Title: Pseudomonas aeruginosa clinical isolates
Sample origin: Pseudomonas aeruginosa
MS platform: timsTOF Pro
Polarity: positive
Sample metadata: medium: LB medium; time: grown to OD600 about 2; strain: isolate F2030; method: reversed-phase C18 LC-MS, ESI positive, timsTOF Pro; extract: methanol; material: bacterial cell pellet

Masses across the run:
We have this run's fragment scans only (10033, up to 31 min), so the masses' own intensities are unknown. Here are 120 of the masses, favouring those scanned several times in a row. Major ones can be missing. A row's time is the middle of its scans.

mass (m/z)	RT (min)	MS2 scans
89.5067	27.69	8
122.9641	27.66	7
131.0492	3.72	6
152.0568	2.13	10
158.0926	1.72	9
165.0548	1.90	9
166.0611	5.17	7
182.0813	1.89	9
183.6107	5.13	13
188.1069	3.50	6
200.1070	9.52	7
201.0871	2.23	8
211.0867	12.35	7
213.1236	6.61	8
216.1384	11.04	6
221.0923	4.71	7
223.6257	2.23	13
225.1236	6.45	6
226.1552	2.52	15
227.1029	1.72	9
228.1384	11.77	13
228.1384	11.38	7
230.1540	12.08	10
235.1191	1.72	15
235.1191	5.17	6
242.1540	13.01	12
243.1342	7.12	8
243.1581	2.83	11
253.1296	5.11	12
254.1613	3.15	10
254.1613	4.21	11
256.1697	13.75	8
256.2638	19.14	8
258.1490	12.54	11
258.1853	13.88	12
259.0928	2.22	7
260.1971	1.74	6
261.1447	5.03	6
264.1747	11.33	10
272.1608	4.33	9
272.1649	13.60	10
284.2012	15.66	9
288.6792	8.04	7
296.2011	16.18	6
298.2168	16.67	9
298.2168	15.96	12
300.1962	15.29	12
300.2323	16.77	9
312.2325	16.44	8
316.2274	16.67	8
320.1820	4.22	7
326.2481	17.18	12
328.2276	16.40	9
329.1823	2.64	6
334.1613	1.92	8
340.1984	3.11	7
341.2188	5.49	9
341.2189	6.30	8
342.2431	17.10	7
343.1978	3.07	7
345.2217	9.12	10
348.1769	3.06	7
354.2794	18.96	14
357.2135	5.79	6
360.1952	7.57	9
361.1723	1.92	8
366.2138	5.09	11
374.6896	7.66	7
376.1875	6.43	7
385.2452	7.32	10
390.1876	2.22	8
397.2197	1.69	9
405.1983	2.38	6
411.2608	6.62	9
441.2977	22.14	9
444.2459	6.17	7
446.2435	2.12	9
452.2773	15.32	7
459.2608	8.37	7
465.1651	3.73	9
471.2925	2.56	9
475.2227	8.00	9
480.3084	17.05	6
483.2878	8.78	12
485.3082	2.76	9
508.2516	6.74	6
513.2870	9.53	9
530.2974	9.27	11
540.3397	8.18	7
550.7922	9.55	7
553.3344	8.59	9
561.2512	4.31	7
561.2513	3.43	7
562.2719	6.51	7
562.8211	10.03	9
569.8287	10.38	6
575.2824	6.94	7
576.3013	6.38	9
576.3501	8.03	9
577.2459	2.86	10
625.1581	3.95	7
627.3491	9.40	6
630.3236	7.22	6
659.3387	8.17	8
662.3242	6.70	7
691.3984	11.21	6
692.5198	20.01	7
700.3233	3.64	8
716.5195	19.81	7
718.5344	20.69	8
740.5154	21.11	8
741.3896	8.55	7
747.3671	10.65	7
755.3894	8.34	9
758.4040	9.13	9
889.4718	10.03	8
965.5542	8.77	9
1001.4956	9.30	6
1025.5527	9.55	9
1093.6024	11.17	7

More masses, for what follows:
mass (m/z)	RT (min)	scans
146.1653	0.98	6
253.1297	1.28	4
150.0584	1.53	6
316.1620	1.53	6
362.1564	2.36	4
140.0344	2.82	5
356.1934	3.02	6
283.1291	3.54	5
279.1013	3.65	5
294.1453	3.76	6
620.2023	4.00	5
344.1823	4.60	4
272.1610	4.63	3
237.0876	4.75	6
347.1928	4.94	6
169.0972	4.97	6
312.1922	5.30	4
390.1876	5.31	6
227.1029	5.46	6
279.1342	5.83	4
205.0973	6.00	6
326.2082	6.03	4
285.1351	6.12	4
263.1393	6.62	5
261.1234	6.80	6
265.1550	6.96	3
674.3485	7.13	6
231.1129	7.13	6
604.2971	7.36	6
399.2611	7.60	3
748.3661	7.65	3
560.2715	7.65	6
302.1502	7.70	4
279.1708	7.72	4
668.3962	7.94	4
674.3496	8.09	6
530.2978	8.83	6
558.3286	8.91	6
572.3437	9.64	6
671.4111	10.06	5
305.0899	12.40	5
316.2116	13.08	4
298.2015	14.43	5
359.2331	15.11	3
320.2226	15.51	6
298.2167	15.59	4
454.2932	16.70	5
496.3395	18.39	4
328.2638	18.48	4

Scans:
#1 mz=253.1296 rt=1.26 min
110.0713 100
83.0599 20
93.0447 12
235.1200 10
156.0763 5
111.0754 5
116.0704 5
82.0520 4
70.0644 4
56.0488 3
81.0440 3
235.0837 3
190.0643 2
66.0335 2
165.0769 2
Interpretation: [M+H]+ of C11H16N4O3; a weak lead is Histidylproline, NC(Cc1c[nH]cn1)C(=O)N1CCCC1C(=O)O or something close to it. (p = 0.64). Class: Carboxylic acids and derivatives.
Annotated peaks:
235.1200 C11H15N4O2+
156.0763 C6H10N3O2+
116.0704 C5H10NO2+
110.0713 C5H8N3+
93.0447 C5H5N2+
83.0599 C4H7N2+
Ranked candidates for C11H16N4O3 [M+H]+:
0.43 Histidylproline, NC(Cc1c[nH]cn1)C(=O)N1CCCC1C(=O)O
0.03 Pro-His, O=C(O)C(Cc1cnc[nH]1)NC(=O)C1CCCN1
0.54 none of these

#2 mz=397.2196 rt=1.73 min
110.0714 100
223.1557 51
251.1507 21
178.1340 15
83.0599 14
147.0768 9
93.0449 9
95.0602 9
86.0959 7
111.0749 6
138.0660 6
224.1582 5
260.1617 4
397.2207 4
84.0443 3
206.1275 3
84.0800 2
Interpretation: [M+H]+ of C17H28N6O5; a weak lead is CCC(C)C(NC(=O)C(N)Cc1cnc[nH]1)C(=O)NC(CCC(N)=O)C(=O)O or something close to it. (p = 0.52). Class: Polypeptides.
Annotated peaks:
397.2207 C17H29N6O5+ precursor
251.1507 C12H19N4O2+
223.1557 C11H19N4O+
178.1340 C10H16N3+
147.0768 C5H11N2O3+
138.0660 C6H8N3O+
110.0714 C5H8N3+
95.0602 C5H7N2+
93.0449 C5H5N2+
86.0959 C5H12N+
83.0599 C4H7N2+
Ranked candidates for C17H28N6O5 [M+H]+:
0.18 CCC(C)C(NC(=O)C(N)Cc1cnc[nH]1)C(=O)NC(CCC(N)=O)C(=O)O
0.10 CC(C)CC(NC(=O)C(N)Cc1cnc[nH]1)C(=O)NC(CCC(N)=O)C(=O)O
0.72 none of these

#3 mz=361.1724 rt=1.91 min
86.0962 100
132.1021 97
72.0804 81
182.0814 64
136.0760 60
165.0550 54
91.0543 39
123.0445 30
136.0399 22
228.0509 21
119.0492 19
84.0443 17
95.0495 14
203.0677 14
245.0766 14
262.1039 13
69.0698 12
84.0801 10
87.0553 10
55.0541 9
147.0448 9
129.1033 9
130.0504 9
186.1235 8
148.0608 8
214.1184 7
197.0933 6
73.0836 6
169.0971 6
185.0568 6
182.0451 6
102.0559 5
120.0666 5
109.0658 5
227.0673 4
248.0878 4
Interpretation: [M+H]+ of C14H24N4O7; a weak lead is Val-Asn-Glu, CC(C)C(N)C(=O)NC(CC(N)=O)C(=O)NC(CCC(=O)O)C(=O)O or something close to it. (p = 0.52).
Annotated peaks:
262.1039 C9H16N3O6+
245.0766 C9H13N2O6+
228.0509 C9H10NO6+
227.0673 C9H11N2O5+
214.1184 C9H16N3O3+
186.1235 C8H16N3O2+
185.0568 C7H9N2O4+
182.0814 C9H12NO3+
182.0451 C8H8NO4+
169.0971 C8H13N2O2+
165.0550 C9H9O3+
148.0608 C5H10NO4+
147.0448 C9H7O2+
136.0760 C8H10NO+
136.0399 C7H6NO2+
132.1021 C6H14NO2+
130.0504 C5H8NO3+
129.1033 C6H13N2O+
123.0445 C7H7O2+
120.0666 C4H10NO3+
119.0492 C8H7O+
109.0658 C7H9O+
102.0559 C4H8NO2+
95.0495 C6H7O+
91.0543 C7H7+
87.0553 C3H7N2O+
86.0962 C5H12N+
84.0801 C5H10N+
84.0443 C4H6NO+
72.0804 C4H10N+
69.0698 C5H9+
55.0541 C4H7+
Ranked candidates for C14H24N4O7 [M+H]+:
0.42 Val-Asn-Glu, CC(C)C(N)C(=O)NC(CC(N)=O)C(=O)NC(CCC(=O)O)C(=O)O
0.58 none of these

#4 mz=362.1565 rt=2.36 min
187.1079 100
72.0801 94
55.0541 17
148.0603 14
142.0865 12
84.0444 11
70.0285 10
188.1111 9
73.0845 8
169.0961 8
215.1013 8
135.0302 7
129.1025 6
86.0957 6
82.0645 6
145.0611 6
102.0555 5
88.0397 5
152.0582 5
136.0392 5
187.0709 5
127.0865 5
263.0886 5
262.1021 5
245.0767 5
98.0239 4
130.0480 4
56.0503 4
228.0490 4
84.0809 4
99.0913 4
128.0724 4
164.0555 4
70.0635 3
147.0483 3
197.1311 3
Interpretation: [M+H]+ of C14H23N3O8; a weak lead is Asp-Val-Glu, CC(C)C(NC(=O)C(N)CC(=O)O)C(=O)NC(CCC(=O)O)C(=O)O or something close to it. (p = 0.52). Class: Polypeptides.
Annotated peaks:
245.0767 C9H13N2O6+
187.1079 C8H15N2O3+
187.0709 C7H11N2O4+
148.0603 C5H10NO4+
145.0611 C5H9N2O3+
142.0865 C7H12NO2+
136.0392 C7H6NO2+
129.1025 C6H13N2O+
127.0865 C6H11N2O+
102.0555 C4H8NO2+
98.0239 C4H4NO2+
88.0397 C3H6NO2+
86.0957 C5H12N+
84.0444 C4H6NO+
82.0645 C5H8N+
72.0801 C4H10N+
70.0285 C3H4NO+
56.0503 C3H6N+
55.0541 C4H7+
Ranked candidates for C14H23N3O8 [M+H]+:
0.42 Asp-Val-Glu, CC(C)C(NC(=O)C(N)CC(=O)O)C(=O)NC(CCC(=O)O)C(=O)O
0.07 Val-Asp-Glu, CC(C)C(N)C(=O)NC(CC(=O)O)C(=O)NC(CCC(=O)O)C(=O)O
0.51 none of these

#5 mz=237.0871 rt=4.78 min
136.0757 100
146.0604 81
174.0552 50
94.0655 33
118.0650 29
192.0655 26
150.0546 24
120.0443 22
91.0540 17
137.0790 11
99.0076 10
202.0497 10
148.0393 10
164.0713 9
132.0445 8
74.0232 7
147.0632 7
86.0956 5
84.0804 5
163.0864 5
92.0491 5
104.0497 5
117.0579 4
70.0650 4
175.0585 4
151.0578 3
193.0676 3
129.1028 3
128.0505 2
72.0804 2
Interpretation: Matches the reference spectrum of Formylkynurenine. Formula C11H12N2O4, ion [M+H]+, structure c1(NC=O)ccccc1C(=O)CC(N)C(=O)O. Belongs to Organic oxygen compounds > Organooxygen compounds.
Annotated peaks:
202.0497 C11H8NO3+
192.0655 C10H10NO3+
174.0552 C10H8NO2+
164.0713 C9H10NO2+ (*CC(=O)c1ccccc1NC=O)
163.0864 C9H11N2O+
150.0546 C8H8NO2+ (*C(=O)c1ccccc1NC=O)
148.0393 C8H6NO2+ (*C(=O)c1ccccc1NC=O)
146.0604 C9H8NO+
136.0757 C8H10NO+
132.0445 C8H6NO+
120.0443 C7H6NO+ (*c1ccccc1NC=O)
118.0650 C8H8N+
104.0497 C7H6N+
99.0076 C4H3O3+
94.0655 C6H8N+
91.0540 C7H7+
84.0804 C5H10N+
74.0232 C2H4NO2+
70.0650 C4H8N+

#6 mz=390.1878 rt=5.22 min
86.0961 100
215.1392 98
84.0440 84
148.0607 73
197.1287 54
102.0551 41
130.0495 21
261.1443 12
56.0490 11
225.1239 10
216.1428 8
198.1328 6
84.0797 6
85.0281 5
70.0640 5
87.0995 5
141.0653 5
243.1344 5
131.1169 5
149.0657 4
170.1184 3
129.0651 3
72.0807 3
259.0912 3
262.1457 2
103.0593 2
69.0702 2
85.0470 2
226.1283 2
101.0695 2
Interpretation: [M+H]+ of C16H27N3O8; a weak lead is Glu-Leu-Glu, CC(C)CC(NC(=O)C(N)CCC(=O)O)C(=O)NC(CCC(=O)O)C(=O)O or something close to it. (p = 0.63). Class: Polypeptides.
Annotated peaks:
261.1443 C11H21N2O5+
243.1344 C11H19N2O4+
225.1239 C11H17N2O3+
215.1392 C10H19N2O3+
197.1287 C10H17N2O2+
148.0607 C5H10NO4+
141.0653 C6H9N2O2+
130.0495 C5H8NO3+
102.0551 C4H8NO2+
86.0961 C5H12N+
85.0281 C4H5O2+
84.0440 C4H6NO+
56.0490 C3H6N+

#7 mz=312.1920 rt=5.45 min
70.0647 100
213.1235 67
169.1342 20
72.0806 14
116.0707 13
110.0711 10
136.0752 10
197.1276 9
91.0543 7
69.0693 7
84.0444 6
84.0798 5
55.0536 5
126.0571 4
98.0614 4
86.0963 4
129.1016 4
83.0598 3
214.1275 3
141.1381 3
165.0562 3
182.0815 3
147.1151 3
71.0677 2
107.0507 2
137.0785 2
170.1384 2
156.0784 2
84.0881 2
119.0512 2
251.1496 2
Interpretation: C15H25N3O4, [M+H]+: Val-pro-pro or an isomer (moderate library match). CC(C)C(N)C(=O)N1CCCC1C(=O)N1CCCC1C(=O)O. Belongs to Polypeptides.
Annotated peaks:
213.1235 C10H17N2O3+
197.1276 C10H17N2O2+
169.1342 C9H17N2O+
116.0707 C5H10NO2+
72.0806 C4H10N+
70.0647 C4H8N+

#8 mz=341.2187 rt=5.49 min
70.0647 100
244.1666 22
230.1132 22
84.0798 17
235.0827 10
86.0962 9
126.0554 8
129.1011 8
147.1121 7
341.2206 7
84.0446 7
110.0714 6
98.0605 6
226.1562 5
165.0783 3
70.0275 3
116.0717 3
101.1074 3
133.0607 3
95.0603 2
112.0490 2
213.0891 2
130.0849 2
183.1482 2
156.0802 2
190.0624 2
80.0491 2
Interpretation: C16H28N4O4, [M+H]+: prolylprolyllysine or an isomer (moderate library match). NCCCCC(NC(=O)C1CCCN1C(=O)C1CCCN1)C(=O)O. Class: Organic Polymers / Polypeptides.
Annotated peaks:
341.2206 C16H29N4O4+ precursor
244.1666 C11H22N3O3+
147.1121 C6H15N2O2+
126.0554 C6H8NO2+
110.0714 C5H8N3+
101.1074 C5H13N2+
98.0605 C5H8NO+
70.0647 C4H8N+

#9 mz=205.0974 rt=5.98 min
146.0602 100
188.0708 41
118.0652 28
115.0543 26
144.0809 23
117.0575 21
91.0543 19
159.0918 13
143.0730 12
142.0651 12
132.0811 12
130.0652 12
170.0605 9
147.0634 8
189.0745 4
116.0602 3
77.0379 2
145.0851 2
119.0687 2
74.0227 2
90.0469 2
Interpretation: [M+H]+ of Tryptophan (C11H12N2O2); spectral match. NC(Cc1c[nH]c2ccccc12)C(=O)O. Compound class: Organoheterocyclic compounds / Indoles and derivatives.
Annotated peaks:
188.0708 C11H10NO2+
170.0605 C11H8NO+
159.0918 C10H11N2+ tryptophan immonium
146.0602 C9H8NO+
144.0809 C10H10N+
143.0730 C10H9N+•
142.0651 C10H8N+
132.0811 C9H10N+ (*Cc1c[nH]c2ccccc12)
130.0652 C9H8N+ indolylmethyl (quinolinium)
118.0652 C8H8N+ (*c1c[nH]c2ccccc12)
117.0575 C8H7N+•
115.0543 C9H7+
91.0543 C7H7+

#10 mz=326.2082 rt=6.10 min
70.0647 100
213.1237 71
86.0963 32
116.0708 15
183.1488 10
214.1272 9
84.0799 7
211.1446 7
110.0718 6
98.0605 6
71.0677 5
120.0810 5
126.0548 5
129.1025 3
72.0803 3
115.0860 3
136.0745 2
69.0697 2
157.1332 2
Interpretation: [M+H]+ of C16H27N3O4; a weak lead is Ile-Pro-Pro, CCC(C)C(N)C(=O)N1CCCC1C(=O)N1CCCC1C(=O)O or something close to it. (p = 0.56). Class: Polypeptides.
Annotated peaks:
213.1237 C10H17N2O3+
211.1446 C11H19N2O2+
183.1488 C10H19N2O+
126.0548 C6H8NO2+
120.0810 C8H10N+
116.0708 C5H10NO2+
110.0718 C5H8N3+
98.0605 C5H8NO+
86.0963 C5H12N+
84.0799 C5H10N+
70.0647 C4H8N+

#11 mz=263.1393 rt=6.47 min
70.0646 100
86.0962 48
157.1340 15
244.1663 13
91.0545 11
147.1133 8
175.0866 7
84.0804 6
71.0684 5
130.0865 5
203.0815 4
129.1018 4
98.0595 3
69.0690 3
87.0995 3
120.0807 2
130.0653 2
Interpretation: Likely Prolylyphenylalanine, O=C(O)C(Cc1ccccc1)NC(=O)C1CCCN1 or a close isomer (C14H18N2O3, [M+H]+). (p = 0.75). Class: Carboxylic acids and derivatives.
Annotated peaks:
203.0815 C11H11N2O2+
175.0866 C10H11N2O+
147.1133 C6H15N2O2+
130.0865 C6H12NO2+
91.0545 C7H7+
86.0962 C5H12N+
84.0804 C5H10N+
70.0646 C4H8N+

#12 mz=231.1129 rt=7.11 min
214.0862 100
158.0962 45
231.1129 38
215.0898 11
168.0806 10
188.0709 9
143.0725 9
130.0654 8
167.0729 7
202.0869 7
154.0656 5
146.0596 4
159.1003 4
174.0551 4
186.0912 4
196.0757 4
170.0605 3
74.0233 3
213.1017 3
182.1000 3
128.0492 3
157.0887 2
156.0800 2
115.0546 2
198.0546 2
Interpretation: C13H14N2O2, [M+H]+: Tetrahydroharman-3-carboxylic acid or an isomer (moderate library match). CC1NC(C(=O)O)Cc2c1[nH]c1ccccc21. Compound class: Harmala alkaloids.
Annotated peaks:
231.1129 C13H15N2O2+ precursor
214.0862 C13H12NO2+
196.0757 C13H10NO+
188.0709 C11H10NO2+
168.0806 C12H10N+
158.0962 C11H12N+
154.0656 C11H8N+
146.0596 C9H8NO+
130.0654 C9H8N+
74.0233 C2H4NO2+

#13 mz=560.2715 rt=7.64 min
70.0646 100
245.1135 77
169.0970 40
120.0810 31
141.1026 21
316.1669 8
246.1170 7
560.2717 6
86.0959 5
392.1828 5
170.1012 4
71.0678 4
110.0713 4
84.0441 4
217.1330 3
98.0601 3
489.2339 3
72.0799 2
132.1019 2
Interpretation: Likely CC(N)C(=O)N1CCCC1C(=O)NC(Cc1ccccc1)C(=O)N1CCCC1C(=O)NC(CCC(=O)O)C(=O)O or a close isomer (C27H37N5O8, [M+H]+). (p = 0.77). Class: Polypeptides.
Annotated peaks:
560.2717 C27H38N5O8+ precursor
392.1828 C19H26N3O6+
245.1135 C10H17N2O5+
169.0970 C8H13N2O2+
141.1026 C7H13N2O+
120.0810 C8H10N+
86.0959 C5H12N+
70.0646 C4H8N+

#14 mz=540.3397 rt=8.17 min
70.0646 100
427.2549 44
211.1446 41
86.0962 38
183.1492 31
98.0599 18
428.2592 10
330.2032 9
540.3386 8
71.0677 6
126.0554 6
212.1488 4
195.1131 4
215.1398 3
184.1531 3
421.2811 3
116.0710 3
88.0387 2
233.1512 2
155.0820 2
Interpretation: [M+H]+ of C26H45N5O7; a weak lead is CCC(C)C(N)C(=O)N1CCCC1C(=O)N1CCCC1C(=O)NC(CC(C)C)C(=O)NC(C(=O)O)C(C)O or something close to it. (p = 0.52). Class: Polypeptides.
Annotated peaks:
540.3386 C26H46N5O7+ precursor
427.2549 C20H35N4O6+
330.2032 C15H28N3O5+
211.1446 C11H19N2O2+
183.1492 C10H19N2O+
126.0554 C6H8NO2+
98.0599 C5H8NO+
86.0962 C5H12N+
70.0646 C4H8N+
Ranked candidates for C26H45N5O7 [M+H]+:
0.28 CCC(C)C(N)C(=O)N1CCCC1C(=O)N1CCCC1C(=O)NC(CC(C)C)C(=O)NC(C(=O)O)C(C)O
0.03 CCC(C)C(N)C(=O)N1CCCC1C(=O)N1CCCC1C(=O)NC(C(=O)NC(C(=O)O)C(C)O)C(C)CC (in silico)
0.03 CC(C)CC(N)C(=O)N1CCCC1C(=O)N1CCCC1C(=O)NC(CC(C)C)C(=O)NC(C(=O)O)C(C)O (in silico)
0.66 none of these

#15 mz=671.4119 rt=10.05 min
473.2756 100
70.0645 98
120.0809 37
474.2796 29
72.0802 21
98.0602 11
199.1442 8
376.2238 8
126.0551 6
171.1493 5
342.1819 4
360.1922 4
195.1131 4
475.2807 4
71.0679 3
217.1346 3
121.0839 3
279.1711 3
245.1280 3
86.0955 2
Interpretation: [M+H]+ of C35H54N6O7; a weak lead is CC(C)CC(NC(=O)C(Cc1ccccc1)NC(=O)C1CCCN1C(=O)C1CCCN1C(=O)C(NC(=O)C(N)C(C)C)C(C)C)C(=O)O or something close to it. (p = 0.59). Class: Polypeptides.
Annotated peaks:
473.2756 C25H37N4O5+
376.2238 C20H30N3O4+
360.1922 C19H26N3O4+
342.1819 C19H24N3O3+
199.1442 C10H19N2O2+
171.1493 C9H19N2O+
126.0551 C6H8NO2+
120.0809 C8H10N+
98.0602 C5H8NO+
72.0802 C4H10N+
70.0645 C4H8N+

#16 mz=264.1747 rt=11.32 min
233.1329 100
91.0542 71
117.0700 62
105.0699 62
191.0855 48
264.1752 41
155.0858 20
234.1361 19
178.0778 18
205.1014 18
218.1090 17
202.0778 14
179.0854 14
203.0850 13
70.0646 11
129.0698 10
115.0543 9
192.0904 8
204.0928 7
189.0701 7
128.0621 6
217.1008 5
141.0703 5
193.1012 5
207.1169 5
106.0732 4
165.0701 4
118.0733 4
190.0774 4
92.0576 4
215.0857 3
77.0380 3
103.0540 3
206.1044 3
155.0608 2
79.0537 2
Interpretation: [M+H]+, C19H21N, CNCCC=C1c2ccccc2CCc2ccccc21, Nortriptyline [level 2]. Belongs to Benzenoids > Dibenzocycloheptenes.
Annotated peaks:
264.1752 C19H22N+ precursor
233.1329 C18H17+
218.1090 C17H14+•
207.1169 C16H15+ (*C=C1c2ccccc2CCc2ccccc21)
205.1014 C16H13+ (*C=C1c2ccccc2CCc2ccccc21)
193.1012 C15H13+
191.0855 C15H11+
179.0854 C14H11+
178.0778 C14H10+•
165.0701 C13H9+
155.0858 C12H11+
141.0703 C11H9+
129.0698 C10H9+
117.0700 C9H9+
115.0543 C9H7+
105.0699 C8H9+
103.0540 C8H7+
91.0542 C7H7+ benzyl/tropylium
79.0537 C6H7+
77.0380 C6H5+ phenyl
70.0646 C4H8N+

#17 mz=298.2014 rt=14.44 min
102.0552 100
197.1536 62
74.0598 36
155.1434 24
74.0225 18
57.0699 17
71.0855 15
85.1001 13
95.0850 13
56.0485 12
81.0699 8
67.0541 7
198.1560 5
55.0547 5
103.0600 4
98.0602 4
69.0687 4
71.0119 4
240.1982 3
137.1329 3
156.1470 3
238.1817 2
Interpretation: Neutral formula C16H27NO4 ([M+H]+); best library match 3-oxo-C12 homoserine lactone, SMILES CCCCCCCCCC(=O)CC(=O)NC1CCOC1=O. (Carboxylic acids and derivatives).
Annotated peaks:
197.1536 C12H21O2+ (*C(=O)CC(=O)CCCCCCCCC)
155.1434 C10H19O+ (*C(=O)CCCCCCCCC)
137.1329 C10H17+
102.0552 C4H8NO2+ (*NC1CCOC1=O)
98.0602 C5H8NO+
95.0850 C7H11+
81.0699 C6H9+
74.0598 C3H8NO+
71.0855 C5H11+ (*CCCCC)
71.0119 C3H3O2+
67.0541 C5H7+
57.0699 C4H9+ (*CCCC)
56.0485 C3H6N+
55.0547 C4H7+

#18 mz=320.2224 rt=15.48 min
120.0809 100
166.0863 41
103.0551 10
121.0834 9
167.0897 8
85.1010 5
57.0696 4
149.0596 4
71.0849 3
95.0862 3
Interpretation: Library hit: Phe-C10:0; C19H29NO3; [M+H]+; CCCCCCCCCC(=O)NC(Cc1ccccc1)C(=O)O.
Annotated peaks:
166.0863 C9H12NO2+ (*NC(Cc1ccccc1)C(=O)O)
149.0596 C9H9O2+ (*C(Cc1ccccc1)C(=O)O)
120.0809 C8H10N+ phenylalanine immonium
103.0551 C8H7+
95.0862 C7H11+
85.1010 C6H13+
71.0849 C5H11+ (*CCCCC)
57.0696 C4H9+ (*CCCC)

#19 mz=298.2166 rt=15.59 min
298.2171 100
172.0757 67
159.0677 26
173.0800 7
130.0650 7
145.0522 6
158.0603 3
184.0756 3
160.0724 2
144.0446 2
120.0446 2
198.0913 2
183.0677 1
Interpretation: Level 3: C20H27NO | [M+H]+ | CCCCCCCCC=CCc1cc(=O)c2ccccc2[nH]1 or isomer Chain, branch and double-bond positions are not determined.
Annotated peaks:
298.2171 C20H28NO+ precursor
198.0913 C13H12NO+
184.0756 C12H10NO+
172.0757 C11H10NO+
159.0677 C10H9NO+•
158.0603 C10H8NO+
130.0650 C9H8N+

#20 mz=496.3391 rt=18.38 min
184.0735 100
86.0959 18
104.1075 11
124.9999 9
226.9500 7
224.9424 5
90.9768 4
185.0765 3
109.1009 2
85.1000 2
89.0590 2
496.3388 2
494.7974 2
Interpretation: LPC 16:0, C24H50NO7P, [M+H]+; lysophosphatidylcholine by its class-specific fragments. Branching and the place of the chain on the backbone are not determined.
Annotated peaks:
496.3388 C24H51NO7P+ precursor
184.0735 C5H15NO4P+
124.9999 C2H6O4P+
104.1075 C5H14NO+
86.0959 C5H12N+

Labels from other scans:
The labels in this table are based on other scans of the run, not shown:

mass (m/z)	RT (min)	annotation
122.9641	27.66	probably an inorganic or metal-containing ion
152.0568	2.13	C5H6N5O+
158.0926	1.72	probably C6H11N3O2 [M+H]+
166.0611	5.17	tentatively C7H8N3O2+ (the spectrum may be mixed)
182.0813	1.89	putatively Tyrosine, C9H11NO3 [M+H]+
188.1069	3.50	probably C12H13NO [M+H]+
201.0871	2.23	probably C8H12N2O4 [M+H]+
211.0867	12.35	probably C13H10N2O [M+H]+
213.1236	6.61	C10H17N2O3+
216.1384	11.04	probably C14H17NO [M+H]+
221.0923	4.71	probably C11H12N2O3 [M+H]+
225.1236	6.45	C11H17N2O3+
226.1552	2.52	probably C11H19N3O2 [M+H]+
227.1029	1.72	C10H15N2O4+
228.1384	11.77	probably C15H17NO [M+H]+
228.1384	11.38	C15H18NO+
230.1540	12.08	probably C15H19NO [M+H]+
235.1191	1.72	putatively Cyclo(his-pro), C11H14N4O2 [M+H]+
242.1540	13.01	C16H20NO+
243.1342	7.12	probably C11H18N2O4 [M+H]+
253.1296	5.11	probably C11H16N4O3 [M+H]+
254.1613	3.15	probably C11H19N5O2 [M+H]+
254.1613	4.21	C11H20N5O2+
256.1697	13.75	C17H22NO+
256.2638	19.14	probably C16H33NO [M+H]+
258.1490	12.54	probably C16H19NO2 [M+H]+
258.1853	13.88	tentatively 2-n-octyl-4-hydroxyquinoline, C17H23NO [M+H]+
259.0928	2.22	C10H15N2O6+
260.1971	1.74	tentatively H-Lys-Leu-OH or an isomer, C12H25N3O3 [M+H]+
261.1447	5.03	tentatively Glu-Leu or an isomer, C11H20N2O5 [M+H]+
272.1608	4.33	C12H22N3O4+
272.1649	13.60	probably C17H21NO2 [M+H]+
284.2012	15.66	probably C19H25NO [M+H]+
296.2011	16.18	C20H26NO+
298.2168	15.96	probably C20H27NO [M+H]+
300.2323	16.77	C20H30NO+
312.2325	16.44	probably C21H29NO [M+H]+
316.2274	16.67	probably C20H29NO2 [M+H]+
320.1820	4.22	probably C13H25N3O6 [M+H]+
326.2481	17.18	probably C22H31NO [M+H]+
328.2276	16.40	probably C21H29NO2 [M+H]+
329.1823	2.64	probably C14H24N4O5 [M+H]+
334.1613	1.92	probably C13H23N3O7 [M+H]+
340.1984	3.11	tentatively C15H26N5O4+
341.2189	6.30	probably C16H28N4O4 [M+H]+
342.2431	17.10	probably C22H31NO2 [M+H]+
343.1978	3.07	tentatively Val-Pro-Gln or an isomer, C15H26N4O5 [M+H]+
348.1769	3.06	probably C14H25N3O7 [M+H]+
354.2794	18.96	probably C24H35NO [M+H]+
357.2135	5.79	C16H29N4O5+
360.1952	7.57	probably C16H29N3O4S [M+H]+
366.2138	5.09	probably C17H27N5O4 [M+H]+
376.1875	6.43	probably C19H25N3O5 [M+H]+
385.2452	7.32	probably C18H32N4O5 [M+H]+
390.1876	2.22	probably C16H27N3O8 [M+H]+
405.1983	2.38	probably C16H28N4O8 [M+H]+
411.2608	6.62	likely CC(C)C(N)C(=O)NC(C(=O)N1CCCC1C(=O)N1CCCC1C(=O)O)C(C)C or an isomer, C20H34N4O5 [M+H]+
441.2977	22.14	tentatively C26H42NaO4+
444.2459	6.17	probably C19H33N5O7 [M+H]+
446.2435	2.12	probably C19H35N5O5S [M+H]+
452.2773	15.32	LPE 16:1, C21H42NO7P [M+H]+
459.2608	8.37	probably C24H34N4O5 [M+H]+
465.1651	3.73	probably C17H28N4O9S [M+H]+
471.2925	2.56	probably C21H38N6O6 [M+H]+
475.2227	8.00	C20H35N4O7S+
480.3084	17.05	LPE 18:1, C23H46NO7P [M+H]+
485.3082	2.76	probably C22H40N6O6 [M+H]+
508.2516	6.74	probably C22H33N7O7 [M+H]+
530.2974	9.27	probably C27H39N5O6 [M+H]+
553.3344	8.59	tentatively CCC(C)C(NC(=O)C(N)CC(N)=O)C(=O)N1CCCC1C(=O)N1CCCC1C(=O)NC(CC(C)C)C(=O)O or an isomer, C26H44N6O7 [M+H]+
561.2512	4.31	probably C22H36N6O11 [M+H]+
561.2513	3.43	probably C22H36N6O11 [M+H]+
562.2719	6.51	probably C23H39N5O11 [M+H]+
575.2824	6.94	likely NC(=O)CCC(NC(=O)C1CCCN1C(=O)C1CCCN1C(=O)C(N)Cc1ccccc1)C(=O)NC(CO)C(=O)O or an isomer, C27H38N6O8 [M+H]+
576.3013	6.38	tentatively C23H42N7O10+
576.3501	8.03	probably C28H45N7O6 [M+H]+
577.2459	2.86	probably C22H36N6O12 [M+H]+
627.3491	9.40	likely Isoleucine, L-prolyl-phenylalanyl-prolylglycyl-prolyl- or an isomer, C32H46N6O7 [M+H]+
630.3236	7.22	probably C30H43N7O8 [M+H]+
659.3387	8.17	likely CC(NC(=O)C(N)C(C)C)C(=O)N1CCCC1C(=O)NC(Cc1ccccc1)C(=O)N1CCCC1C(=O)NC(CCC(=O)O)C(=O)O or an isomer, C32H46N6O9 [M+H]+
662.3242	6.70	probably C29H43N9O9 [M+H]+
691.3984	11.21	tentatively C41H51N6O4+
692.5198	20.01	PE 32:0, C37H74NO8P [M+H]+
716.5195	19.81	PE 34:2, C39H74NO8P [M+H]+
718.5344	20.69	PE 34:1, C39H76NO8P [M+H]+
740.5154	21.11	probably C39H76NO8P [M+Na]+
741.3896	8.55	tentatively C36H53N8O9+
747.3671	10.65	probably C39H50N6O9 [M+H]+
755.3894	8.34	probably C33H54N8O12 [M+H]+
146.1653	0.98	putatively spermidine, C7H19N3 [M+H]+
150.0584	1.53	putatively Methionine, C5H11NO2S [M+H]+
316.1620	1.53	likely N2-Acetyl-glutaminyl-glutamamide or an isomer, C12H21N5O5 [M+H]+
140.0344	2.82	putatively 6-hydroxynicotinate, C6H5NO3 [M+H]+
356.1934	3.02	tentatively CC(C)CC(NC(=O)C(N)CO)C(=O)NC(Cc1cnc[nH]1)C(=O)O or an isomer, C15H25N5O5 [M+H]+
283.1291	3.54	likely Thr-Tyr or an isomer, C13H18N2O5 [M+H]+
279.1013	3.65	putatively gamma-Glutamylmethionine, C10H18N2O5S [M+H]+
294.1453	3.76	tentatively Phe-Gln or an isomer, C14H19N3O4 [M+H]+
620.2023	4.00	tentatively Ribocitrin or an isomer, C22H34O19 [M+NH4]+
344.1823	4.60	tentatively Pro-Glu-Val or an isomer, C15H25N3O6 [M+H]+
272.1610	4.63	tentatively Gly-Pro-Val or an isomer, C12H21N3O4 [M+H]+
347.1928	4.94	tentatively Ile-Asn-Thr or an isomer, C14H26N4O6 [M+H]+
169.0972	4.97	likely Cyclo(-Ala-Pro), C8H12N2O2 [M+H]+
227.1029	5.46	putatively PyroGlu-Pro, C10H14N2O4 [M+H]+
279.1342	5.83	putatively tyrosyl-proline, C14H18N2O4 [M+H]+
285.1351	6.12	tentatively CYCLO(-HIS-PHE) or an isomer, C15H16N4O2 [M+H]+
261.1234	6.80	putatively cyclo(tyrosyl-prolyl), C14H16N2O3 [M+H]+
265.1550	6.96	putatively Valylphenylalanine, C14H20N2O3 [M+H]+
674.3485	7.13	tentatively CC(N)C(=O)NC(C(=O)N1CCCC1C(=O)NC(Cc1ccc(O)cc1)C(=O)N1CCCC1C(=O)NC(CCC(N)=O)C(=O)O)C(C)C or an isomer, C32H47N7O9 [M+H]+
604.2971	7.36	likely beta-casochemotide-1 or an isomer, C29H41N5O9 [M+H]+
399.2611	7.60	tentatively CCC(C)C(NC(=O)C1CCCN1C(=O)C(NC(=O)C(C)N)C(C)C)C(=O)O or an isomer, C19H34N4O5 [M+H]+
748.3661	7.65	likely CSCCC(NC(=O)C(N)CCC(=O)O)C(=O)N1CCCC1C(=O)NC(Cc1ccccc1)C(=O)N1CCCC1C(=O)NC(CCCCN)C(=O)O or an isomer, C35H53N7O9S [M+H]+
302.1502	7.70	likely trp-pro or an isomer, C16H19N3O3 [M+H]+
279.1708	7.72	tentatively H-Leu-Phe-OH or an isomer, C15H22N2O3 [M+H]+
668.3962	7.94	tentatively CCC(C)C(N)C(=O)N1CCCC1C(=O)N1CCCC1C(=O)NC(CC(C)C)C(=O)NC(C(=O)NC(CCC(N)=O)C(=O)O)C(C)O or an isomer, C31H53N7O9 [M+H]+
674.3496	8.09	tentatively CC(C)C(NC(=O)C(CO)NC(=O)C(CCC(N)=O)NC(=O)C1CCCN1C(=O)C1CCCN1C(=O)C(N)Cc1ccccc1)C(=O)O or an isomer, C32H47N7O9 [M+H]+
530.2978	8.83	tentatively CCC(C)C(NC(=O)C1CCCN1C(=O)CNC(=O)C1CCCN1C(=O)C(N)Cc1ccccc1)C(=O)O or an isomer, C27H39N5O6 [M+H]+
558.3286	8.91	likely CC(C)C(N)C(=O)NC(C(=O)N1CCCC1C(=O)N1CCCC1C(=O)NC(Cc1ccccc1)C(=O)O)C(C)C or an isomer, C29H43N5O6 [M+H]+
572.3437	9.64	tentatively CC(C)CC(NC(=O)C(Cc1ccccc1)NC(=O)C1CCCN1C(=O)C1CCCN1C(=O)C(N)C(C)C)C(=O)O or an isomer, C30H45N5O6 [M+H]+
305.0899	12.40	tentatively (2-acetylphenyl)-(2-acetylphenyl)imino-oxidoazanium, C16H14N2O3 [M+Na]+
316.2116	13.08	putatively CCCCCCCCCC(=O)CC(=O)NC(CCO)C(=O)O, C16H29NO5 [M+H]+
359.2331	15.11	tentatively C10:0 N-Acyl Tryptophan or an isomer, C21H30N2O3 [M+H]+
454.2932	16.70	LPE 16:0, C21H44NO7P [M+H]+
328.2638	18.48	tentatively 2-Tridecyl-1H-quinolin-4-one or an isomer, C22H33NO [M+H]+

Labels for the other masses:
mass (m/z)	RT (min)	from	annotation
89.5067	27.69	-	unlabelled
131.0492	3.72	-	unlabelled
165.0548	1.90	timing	probably [M+H-NH3]+ of the molecule that gives 182.0813 (putatively Tyrosine)
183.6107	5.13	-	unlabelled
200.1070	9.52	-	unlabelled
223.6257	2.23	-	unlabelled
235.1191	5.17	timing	probably [M+H-H2O]+ of the molecule that gives 253.1296 (C11H16N4O3)
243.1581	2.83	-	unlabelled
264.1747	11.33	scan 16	putatively Nortriptyline, C19H21N [M+H]+
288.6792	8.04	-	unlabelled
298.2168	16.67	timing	probably [M+H-H2O]+ of the molecule that gives 316.2274 (C20H29NO2)
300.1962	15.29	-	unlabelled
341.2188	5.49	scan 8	tentatively prolylprolyllysine or an isomer, C16H28N4O4 [M+H]+
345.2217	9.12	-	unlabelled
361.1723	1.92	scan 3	tentatively Val-Asn-Glu or an isomer, C14H24N4O7 [M+H]+
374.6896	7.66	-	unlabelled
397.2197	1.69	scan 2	tentatively CCC(C)C(NC(=O)C(N)Cc1cnc[nH]1)C(=O)NC(CCC(N)=O)C(=O)O or an isomer, C17H28N6O5 [M+H]+
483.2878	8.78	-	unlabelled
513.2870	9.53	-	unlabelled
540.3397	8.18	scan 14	tentatively CCC(C)C(N)C(=O)N1CCCC1C(=O)N1CCCC1C(=O)NC(CC(C)C)C(=O)NC(C(=O)O)C(C)O or an isomer, C26H45N5O7 [M+H]+
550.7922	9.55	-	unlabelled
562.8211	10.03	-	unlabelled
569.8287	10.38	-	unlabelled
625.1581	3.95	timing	probably [M+Na]+ of the molecule that gives 620.2023 (tentatively Ribocitrin or an isomer)
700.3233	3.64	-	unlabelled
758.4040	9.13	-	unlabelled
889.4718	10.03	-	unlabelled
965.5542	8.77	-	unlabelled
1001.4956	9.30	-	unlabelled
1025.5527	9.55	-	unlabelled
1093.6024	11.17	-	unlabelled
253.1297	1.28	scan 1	tentatively Histidylproline or an isomer, C11H16N4O3 [M+H]+
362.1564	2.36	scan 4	tentatively Asp-Val-Glu or an isomer, C14H23N3O8 [M+H]+
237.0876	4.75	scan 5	putatively Formylkynurenine, C11H12N2O4 [M+H]+
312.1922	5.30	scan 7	tentatively Val-pro-pro or an isomer, C15H25N3O4 [M+H]+
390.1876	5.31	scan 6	tentatively Glu-Leu-Glu or an isomer, C16H27N3O8 [M+H]+
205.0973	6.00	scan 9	putatively Tryptophan, C11H12N2O2 [M+H]+
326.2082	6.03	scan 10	tentatively Ile-Pro-Pro or an isomer, C16H27N3O4 [M+H]+
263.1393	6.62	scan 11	likely Prolylyphenylalanine or an isomer, C14H18N2O3 [M+H]+
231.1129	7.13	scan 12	tentatively Tetrahydroharman-3-carboxylic acid or an isomer, C13H14N2O2 [M+H]+
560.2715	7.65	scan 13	likely CC(N)C(=O)N1CCCC1C(=O)NC(Cc1ccccc1)C(=O)N1CCCC1C(=O)NC(CCC(=O)O)C(=O)O or an isomer, C27H37N5O8 [M+H]+
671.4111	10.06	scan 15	tentatively CC(C)CC(NC(=O)C(Cc1ccccc1)NC(=O)C1CCCN1C(=O)C1CCCN1C(=O)C(NC(=O)C(N)C(C)C)C(C)C)C(=O)O or an isomer, C35H54N6O7 [M+H]+
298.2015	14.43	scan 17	putatively 3-oxo-C12 homoserine lactone, C16H27NO4 [M+H]+
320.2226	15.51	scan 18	putatively Phe-C10:0, C19H29NO3 [M+H]+
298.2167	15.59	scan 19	tentatively CCCCCCCCC=CCc1cc(=O)c2ccccc2[nH]1 or an isomer, C20H27NO [M+H]+
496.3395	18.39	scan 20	LPC 16:0, C24H50NO7P [M+H]+

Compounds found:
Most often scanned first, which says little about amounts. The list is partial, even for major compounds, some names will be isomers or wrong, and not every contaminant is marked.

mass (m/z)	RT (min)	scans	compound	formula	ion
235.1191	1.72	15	putatively Cyclo(his-pro)	C11H14N4O2	[M+H]+
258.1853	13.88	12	tentatively 2-n-octyl-4-hydroxyquinoline	C17H23NO	[M+H]+
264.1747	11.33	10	putatively Nortriptyline	C19H21N	[M+H]+
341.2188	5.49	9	tentatively prolylprolyllysine or an isomer	C16H28N4O4	[M+H]+
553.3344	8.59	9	tentatively CCC(C)C(NC(=O)C(N)CC(N)=O)C(=O)N1CCCC1C(=O)N1CCCC1C(=O)NC(CC(C)C)C(=O)O or an isomer	C26H44N6O7	[M+H]+
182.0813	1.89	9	putatively Tyrosine	C9H11NO3	[M+H]+
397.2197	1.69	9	tentatively CCC(C)C(NC(=O)C(N)Cc1cnc[nH]1)C(=O)NC(CCC(N)=O)C(=O)O or an isomer	C17H28N6O5	[M+H]+
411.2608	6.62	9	likely CC(C)C(N)C(=O)NC(C(=O)N1CCCC1C(=O)N1CCCC1C(=O)O)C(C)C or an isomer	C20H34N4O5	[M+H]+
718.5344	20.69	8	PE 34:1	C39H76NO8P	[M+H]+
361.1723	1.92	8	tentatively Val-Asn-Glu or an isomer	C14H24N4O7	[M+H]+
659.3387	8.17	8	likely CC(NC(=O)C(N)C(C)C)C(=O)N1CCCC1C(=O)NC(Cc1ccccc1)C(=O)N1CCCC1C(=O)NC(CCC(=O)O)C(=O)O or an isomer	C32H46N6O9	[M+H]+
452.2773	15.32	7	LPE 16:1	C21H42NO7P	[M+H]+
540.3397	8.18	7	tentatively CCC(C)C(N)C(=O)N1CCCC1C(=O)N1CCCC1C(=O)NC(CC(C)C)C(=O)NC(C(=O)O)C(C)O or an isomer	C26H45N5O7	[M+H]+
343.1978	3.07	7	tentatively Val-Pro-Gln or an isomer	C15H26N4O5	[M+H]+
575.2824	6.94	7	likely NC(=O)CCC(NC(=O)C1CCCN1C(=O)C1CCCN1C(=O)C(N)Cc1ccccc1)C(=O)NC(CO)C(=O)O or an isomer	C27H38N6O8	[M+H]+
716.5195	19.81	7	PE 34:2	C39H74NO8P	[M+H]+
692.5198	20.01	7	PE 32:0	C37H74NO8P	[M+H]+
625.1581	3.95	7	tentatively Ribocitrin or an isomer	C22H34O19	probably [M+Na]+
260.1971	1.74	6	tentatively H-Lys-Leu-OH or an isomer	C12H25N3O3	[M+H]+
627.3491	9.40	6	likely Isoleucine, L-prolyl-phenylalanyl-prolylglycyl-prolyl- or an isomer	C32H46N6O7	[M+H]+
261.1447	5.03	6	tentatively Glu-Leu or an isomer	C11H20N2O5	[M+H]+
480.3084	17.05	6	LPE 18:1	C23H46NO7P	[M+H]+
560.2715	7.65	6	likely CC(N)C(=O)N1CCCC1C(=O)NC(Cc1ccccc1)C(=O)N1CCCC1C(=O)NC(CCC(=O)O)C(=O)O or an isomer	C27H37N5O8	[M+H]+
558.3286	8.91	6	likely CC(C)C(N)C(=O)NC(C(=O)N1CCCC1C(=O)N1CCCC1C(=O)NC(Cc1ccccc1)C(=O)O)C(C)C or an isomer	C29H43N5O6	[M+H]+
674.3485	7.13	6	tentatively CC(N)C(=O)NC(C(=O)N1CCCC1C(=O)NC(Cc1ccc(O)cc1)C(=O)N1CCCC1C(=O)NC(CCC(N)=O)C(=O)O)C(C)C or an isomer	C32H47N7O9	[M+H]+
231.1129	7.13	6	tentatively Tetrahydroharman-3-carboxylic acid or an isomer	C13H14N2O2	[M+H]+
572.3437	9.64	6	tentatively CC(C)CC(NC(=O)C(Cc1ccccc1)NC(=O)C1CCCN1C(=O)C1CCCN1C(=O)C(N)C(C)C)C(=O)O or an isomer	C30H45N5O6	[M+H]+
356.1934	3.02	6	tentatively CC(C)CC(NC(=O)C(N)CO)C(=O)NC(Cc1cnc[nH]1)C(=O)O or an isomer	C15H25N5O5	[M+H]+
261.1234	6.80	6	putatively cyclo(tyrosyl-prolyl)	C14H16N2O3	[M+H]+
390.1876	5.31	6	tentatively Glu-Leu-Glu or an isomer	C16H27N3O8	[M+H]+
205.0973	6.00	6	putatively Tryptophan	C11H12N2O2	[M+H]+
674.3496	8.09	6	tentatively CC(C)C(NC(=O)C(CO)NC(=O)C(CCC(N)=O)NC(=O)C1CCCN1C(=O)C1CCCN1C(=O)C(N)Cc1ccccc1)C(=O)O or an isomer	C32H47N7O9	[M+H]+
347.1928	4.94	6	tentatively Ile-Asn-Thr or an isomer	C14H26N4O6	[M+H]+
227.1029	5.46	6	putatively PyroGlu-Pro	C10H14N2O4	[M+H]+
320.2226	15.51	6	putatively Phe-C10:0	C19H29NO3	[M+H]+
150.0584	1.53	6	putatively Methionine	C5H11NO2S	[M+H]+
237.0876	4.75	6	putatively Formylkynurenine	C11H12N2O4	[M+H]+
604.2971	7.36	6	likely beta-casochemotide-1 or an isomer	C29H41N5O9	[M+H]+
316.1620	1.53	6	likely N2-Acetyl-glutaminyl-glutamamide or an isomer	C12H21N5O5	[M+H]+
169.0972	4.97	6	likely Cyclo(-Ala-Pro)	C8H12N2O2	[M+H]+
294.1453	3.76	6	tentatively Phe-Gln or an isomer	C14H19N3O4	[M+H]+
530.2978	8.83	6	tentatively CCC(C)C(NC(=O)C1CCCN1C(=O)CNC(=O)C1CCCN1C(=O)C(N)Cc1ccccc1)C(=O)O or an isomer	C27H39N5O6	[M+H]+
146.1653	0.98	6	putatively spermidine	C7H19N3	[M+H]+
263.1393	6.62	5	likely Prolylyphenylalanine or an isomer	C14H18N2O3	[M+H]+
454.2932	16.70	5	LPE 16:0	C21H44NO7P	[M+H]+
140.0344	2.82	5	putatively 6-hydroxynicotinate	C6H5NO3	[M+H]+
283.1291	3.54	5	likely Thr-Tyr or an isomer	C13H18N2O5	[M+H]+
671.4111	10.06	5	tentatively CC(C)CC(NC(=O)C(Cc1ccccc1)NC(=O)C1CCCN1C(=O)C1CCCN1C(=O)C(NC(=O)C(N)C(C)C)C(C)C)C(=O)O or an isomer	C35H54N6O7	[M+H]+
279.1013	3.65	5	putatively gamma-Glutamylmethionine	C10H18N2O5S	[M+H]+
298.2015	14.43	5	putatively 3-oxo-C12 homoserine lactone	C16H27NO4	[M+H]+
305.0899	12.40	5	tentatively (2-acetylphenyl)-(2-acetylphenyl)imino-oxidoazanium	C16H14N2O3	[M+Na]+
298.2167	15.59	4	tentatively CCCCCCCCC=CCc1cc(=O)c2ccccc2[nH]1 or an isomer	C20H27NO	[M+H]+
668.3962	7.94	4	tentatively CCC(C)C(N)C(=O)N1CCCC1C(=O)N1CCCC1C(=O)NC(CC(C)C)C(=O)NC(C(=O)NC(CCC(N)=O)C(=O)O)C(C)O or an isomer	C31H53N7O9	[M+H]+
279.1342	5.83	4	putatively tyrosyl-proline	C14H18N2O4	[M+H]+
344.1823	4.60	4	tentatively Pro-Glu-Val or an isomer	C15H25N3O6	[M+H]+
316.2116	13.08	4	putatively CCCCCCCCCC(=O)CC(=O)NC(CCO)C(=O)O	C16H29NO5	[M+H]+
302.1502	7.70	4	likely trp-pro or an isomer	C16H19N3O3	[M+H]+
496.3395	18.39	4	LPC 16:0	C24H50NO7P	[M+H]+
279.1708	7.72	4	tentatively H-Leu-Phe-OH or an isomer	C15H22N2O3	[M+H]+
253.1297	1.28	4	tentatively Histidylproline or an isomer	C11H16N4O3	[M+H]+
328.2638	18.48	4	tentatively 2-Tridecyl-1H-quinolin-4-one or an isomer	C22H33NO	[M+H]+
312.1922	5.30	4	tentatively Val-pro-pro or an isomer	C15H25N3O4	[M+H]+
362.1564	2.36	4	tentatively Asp-Val-Glu or an isomer	C14H23N3O8	[M+H]+
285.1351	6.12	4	tentatively CYCLO(-HIS-PHE) or an isomer	C15H16N4O2	[M+H]+
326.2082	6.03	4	tentatively Ile-Pro-Pro or an isomer	C16H27N3O4	[M+H]+
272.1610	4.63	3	tentatively Gly-Pro-Val or an isomer	C12H21N3O4	[M+H]+
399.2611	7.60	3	tentatively CCC(C)C(NC(=O)C1CCCN1C(=O)C(NC(=O)C(C)N)C(C)C)C(=O)O or an isomer	C19H34N4O5	[M+H]+
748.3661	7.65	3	likely CSCCC(NC(=O)C(N)CCC(=O)O)C(=O)N1CCCC1C(=O)NC(Cc1ccccc1)C(=O)N1CCCC1C(=O)NC(CCCCN)C(=O)O or an isomer	C35H53N7O9S	[M+H]+
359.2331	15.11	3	tentatively C10:0 N-Acyl Tryptophan or an isomer	C21H30N2O3	[M+H]+
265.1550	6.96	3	putatively Valylphenylalanine	C14H20N2O3	[M+H]+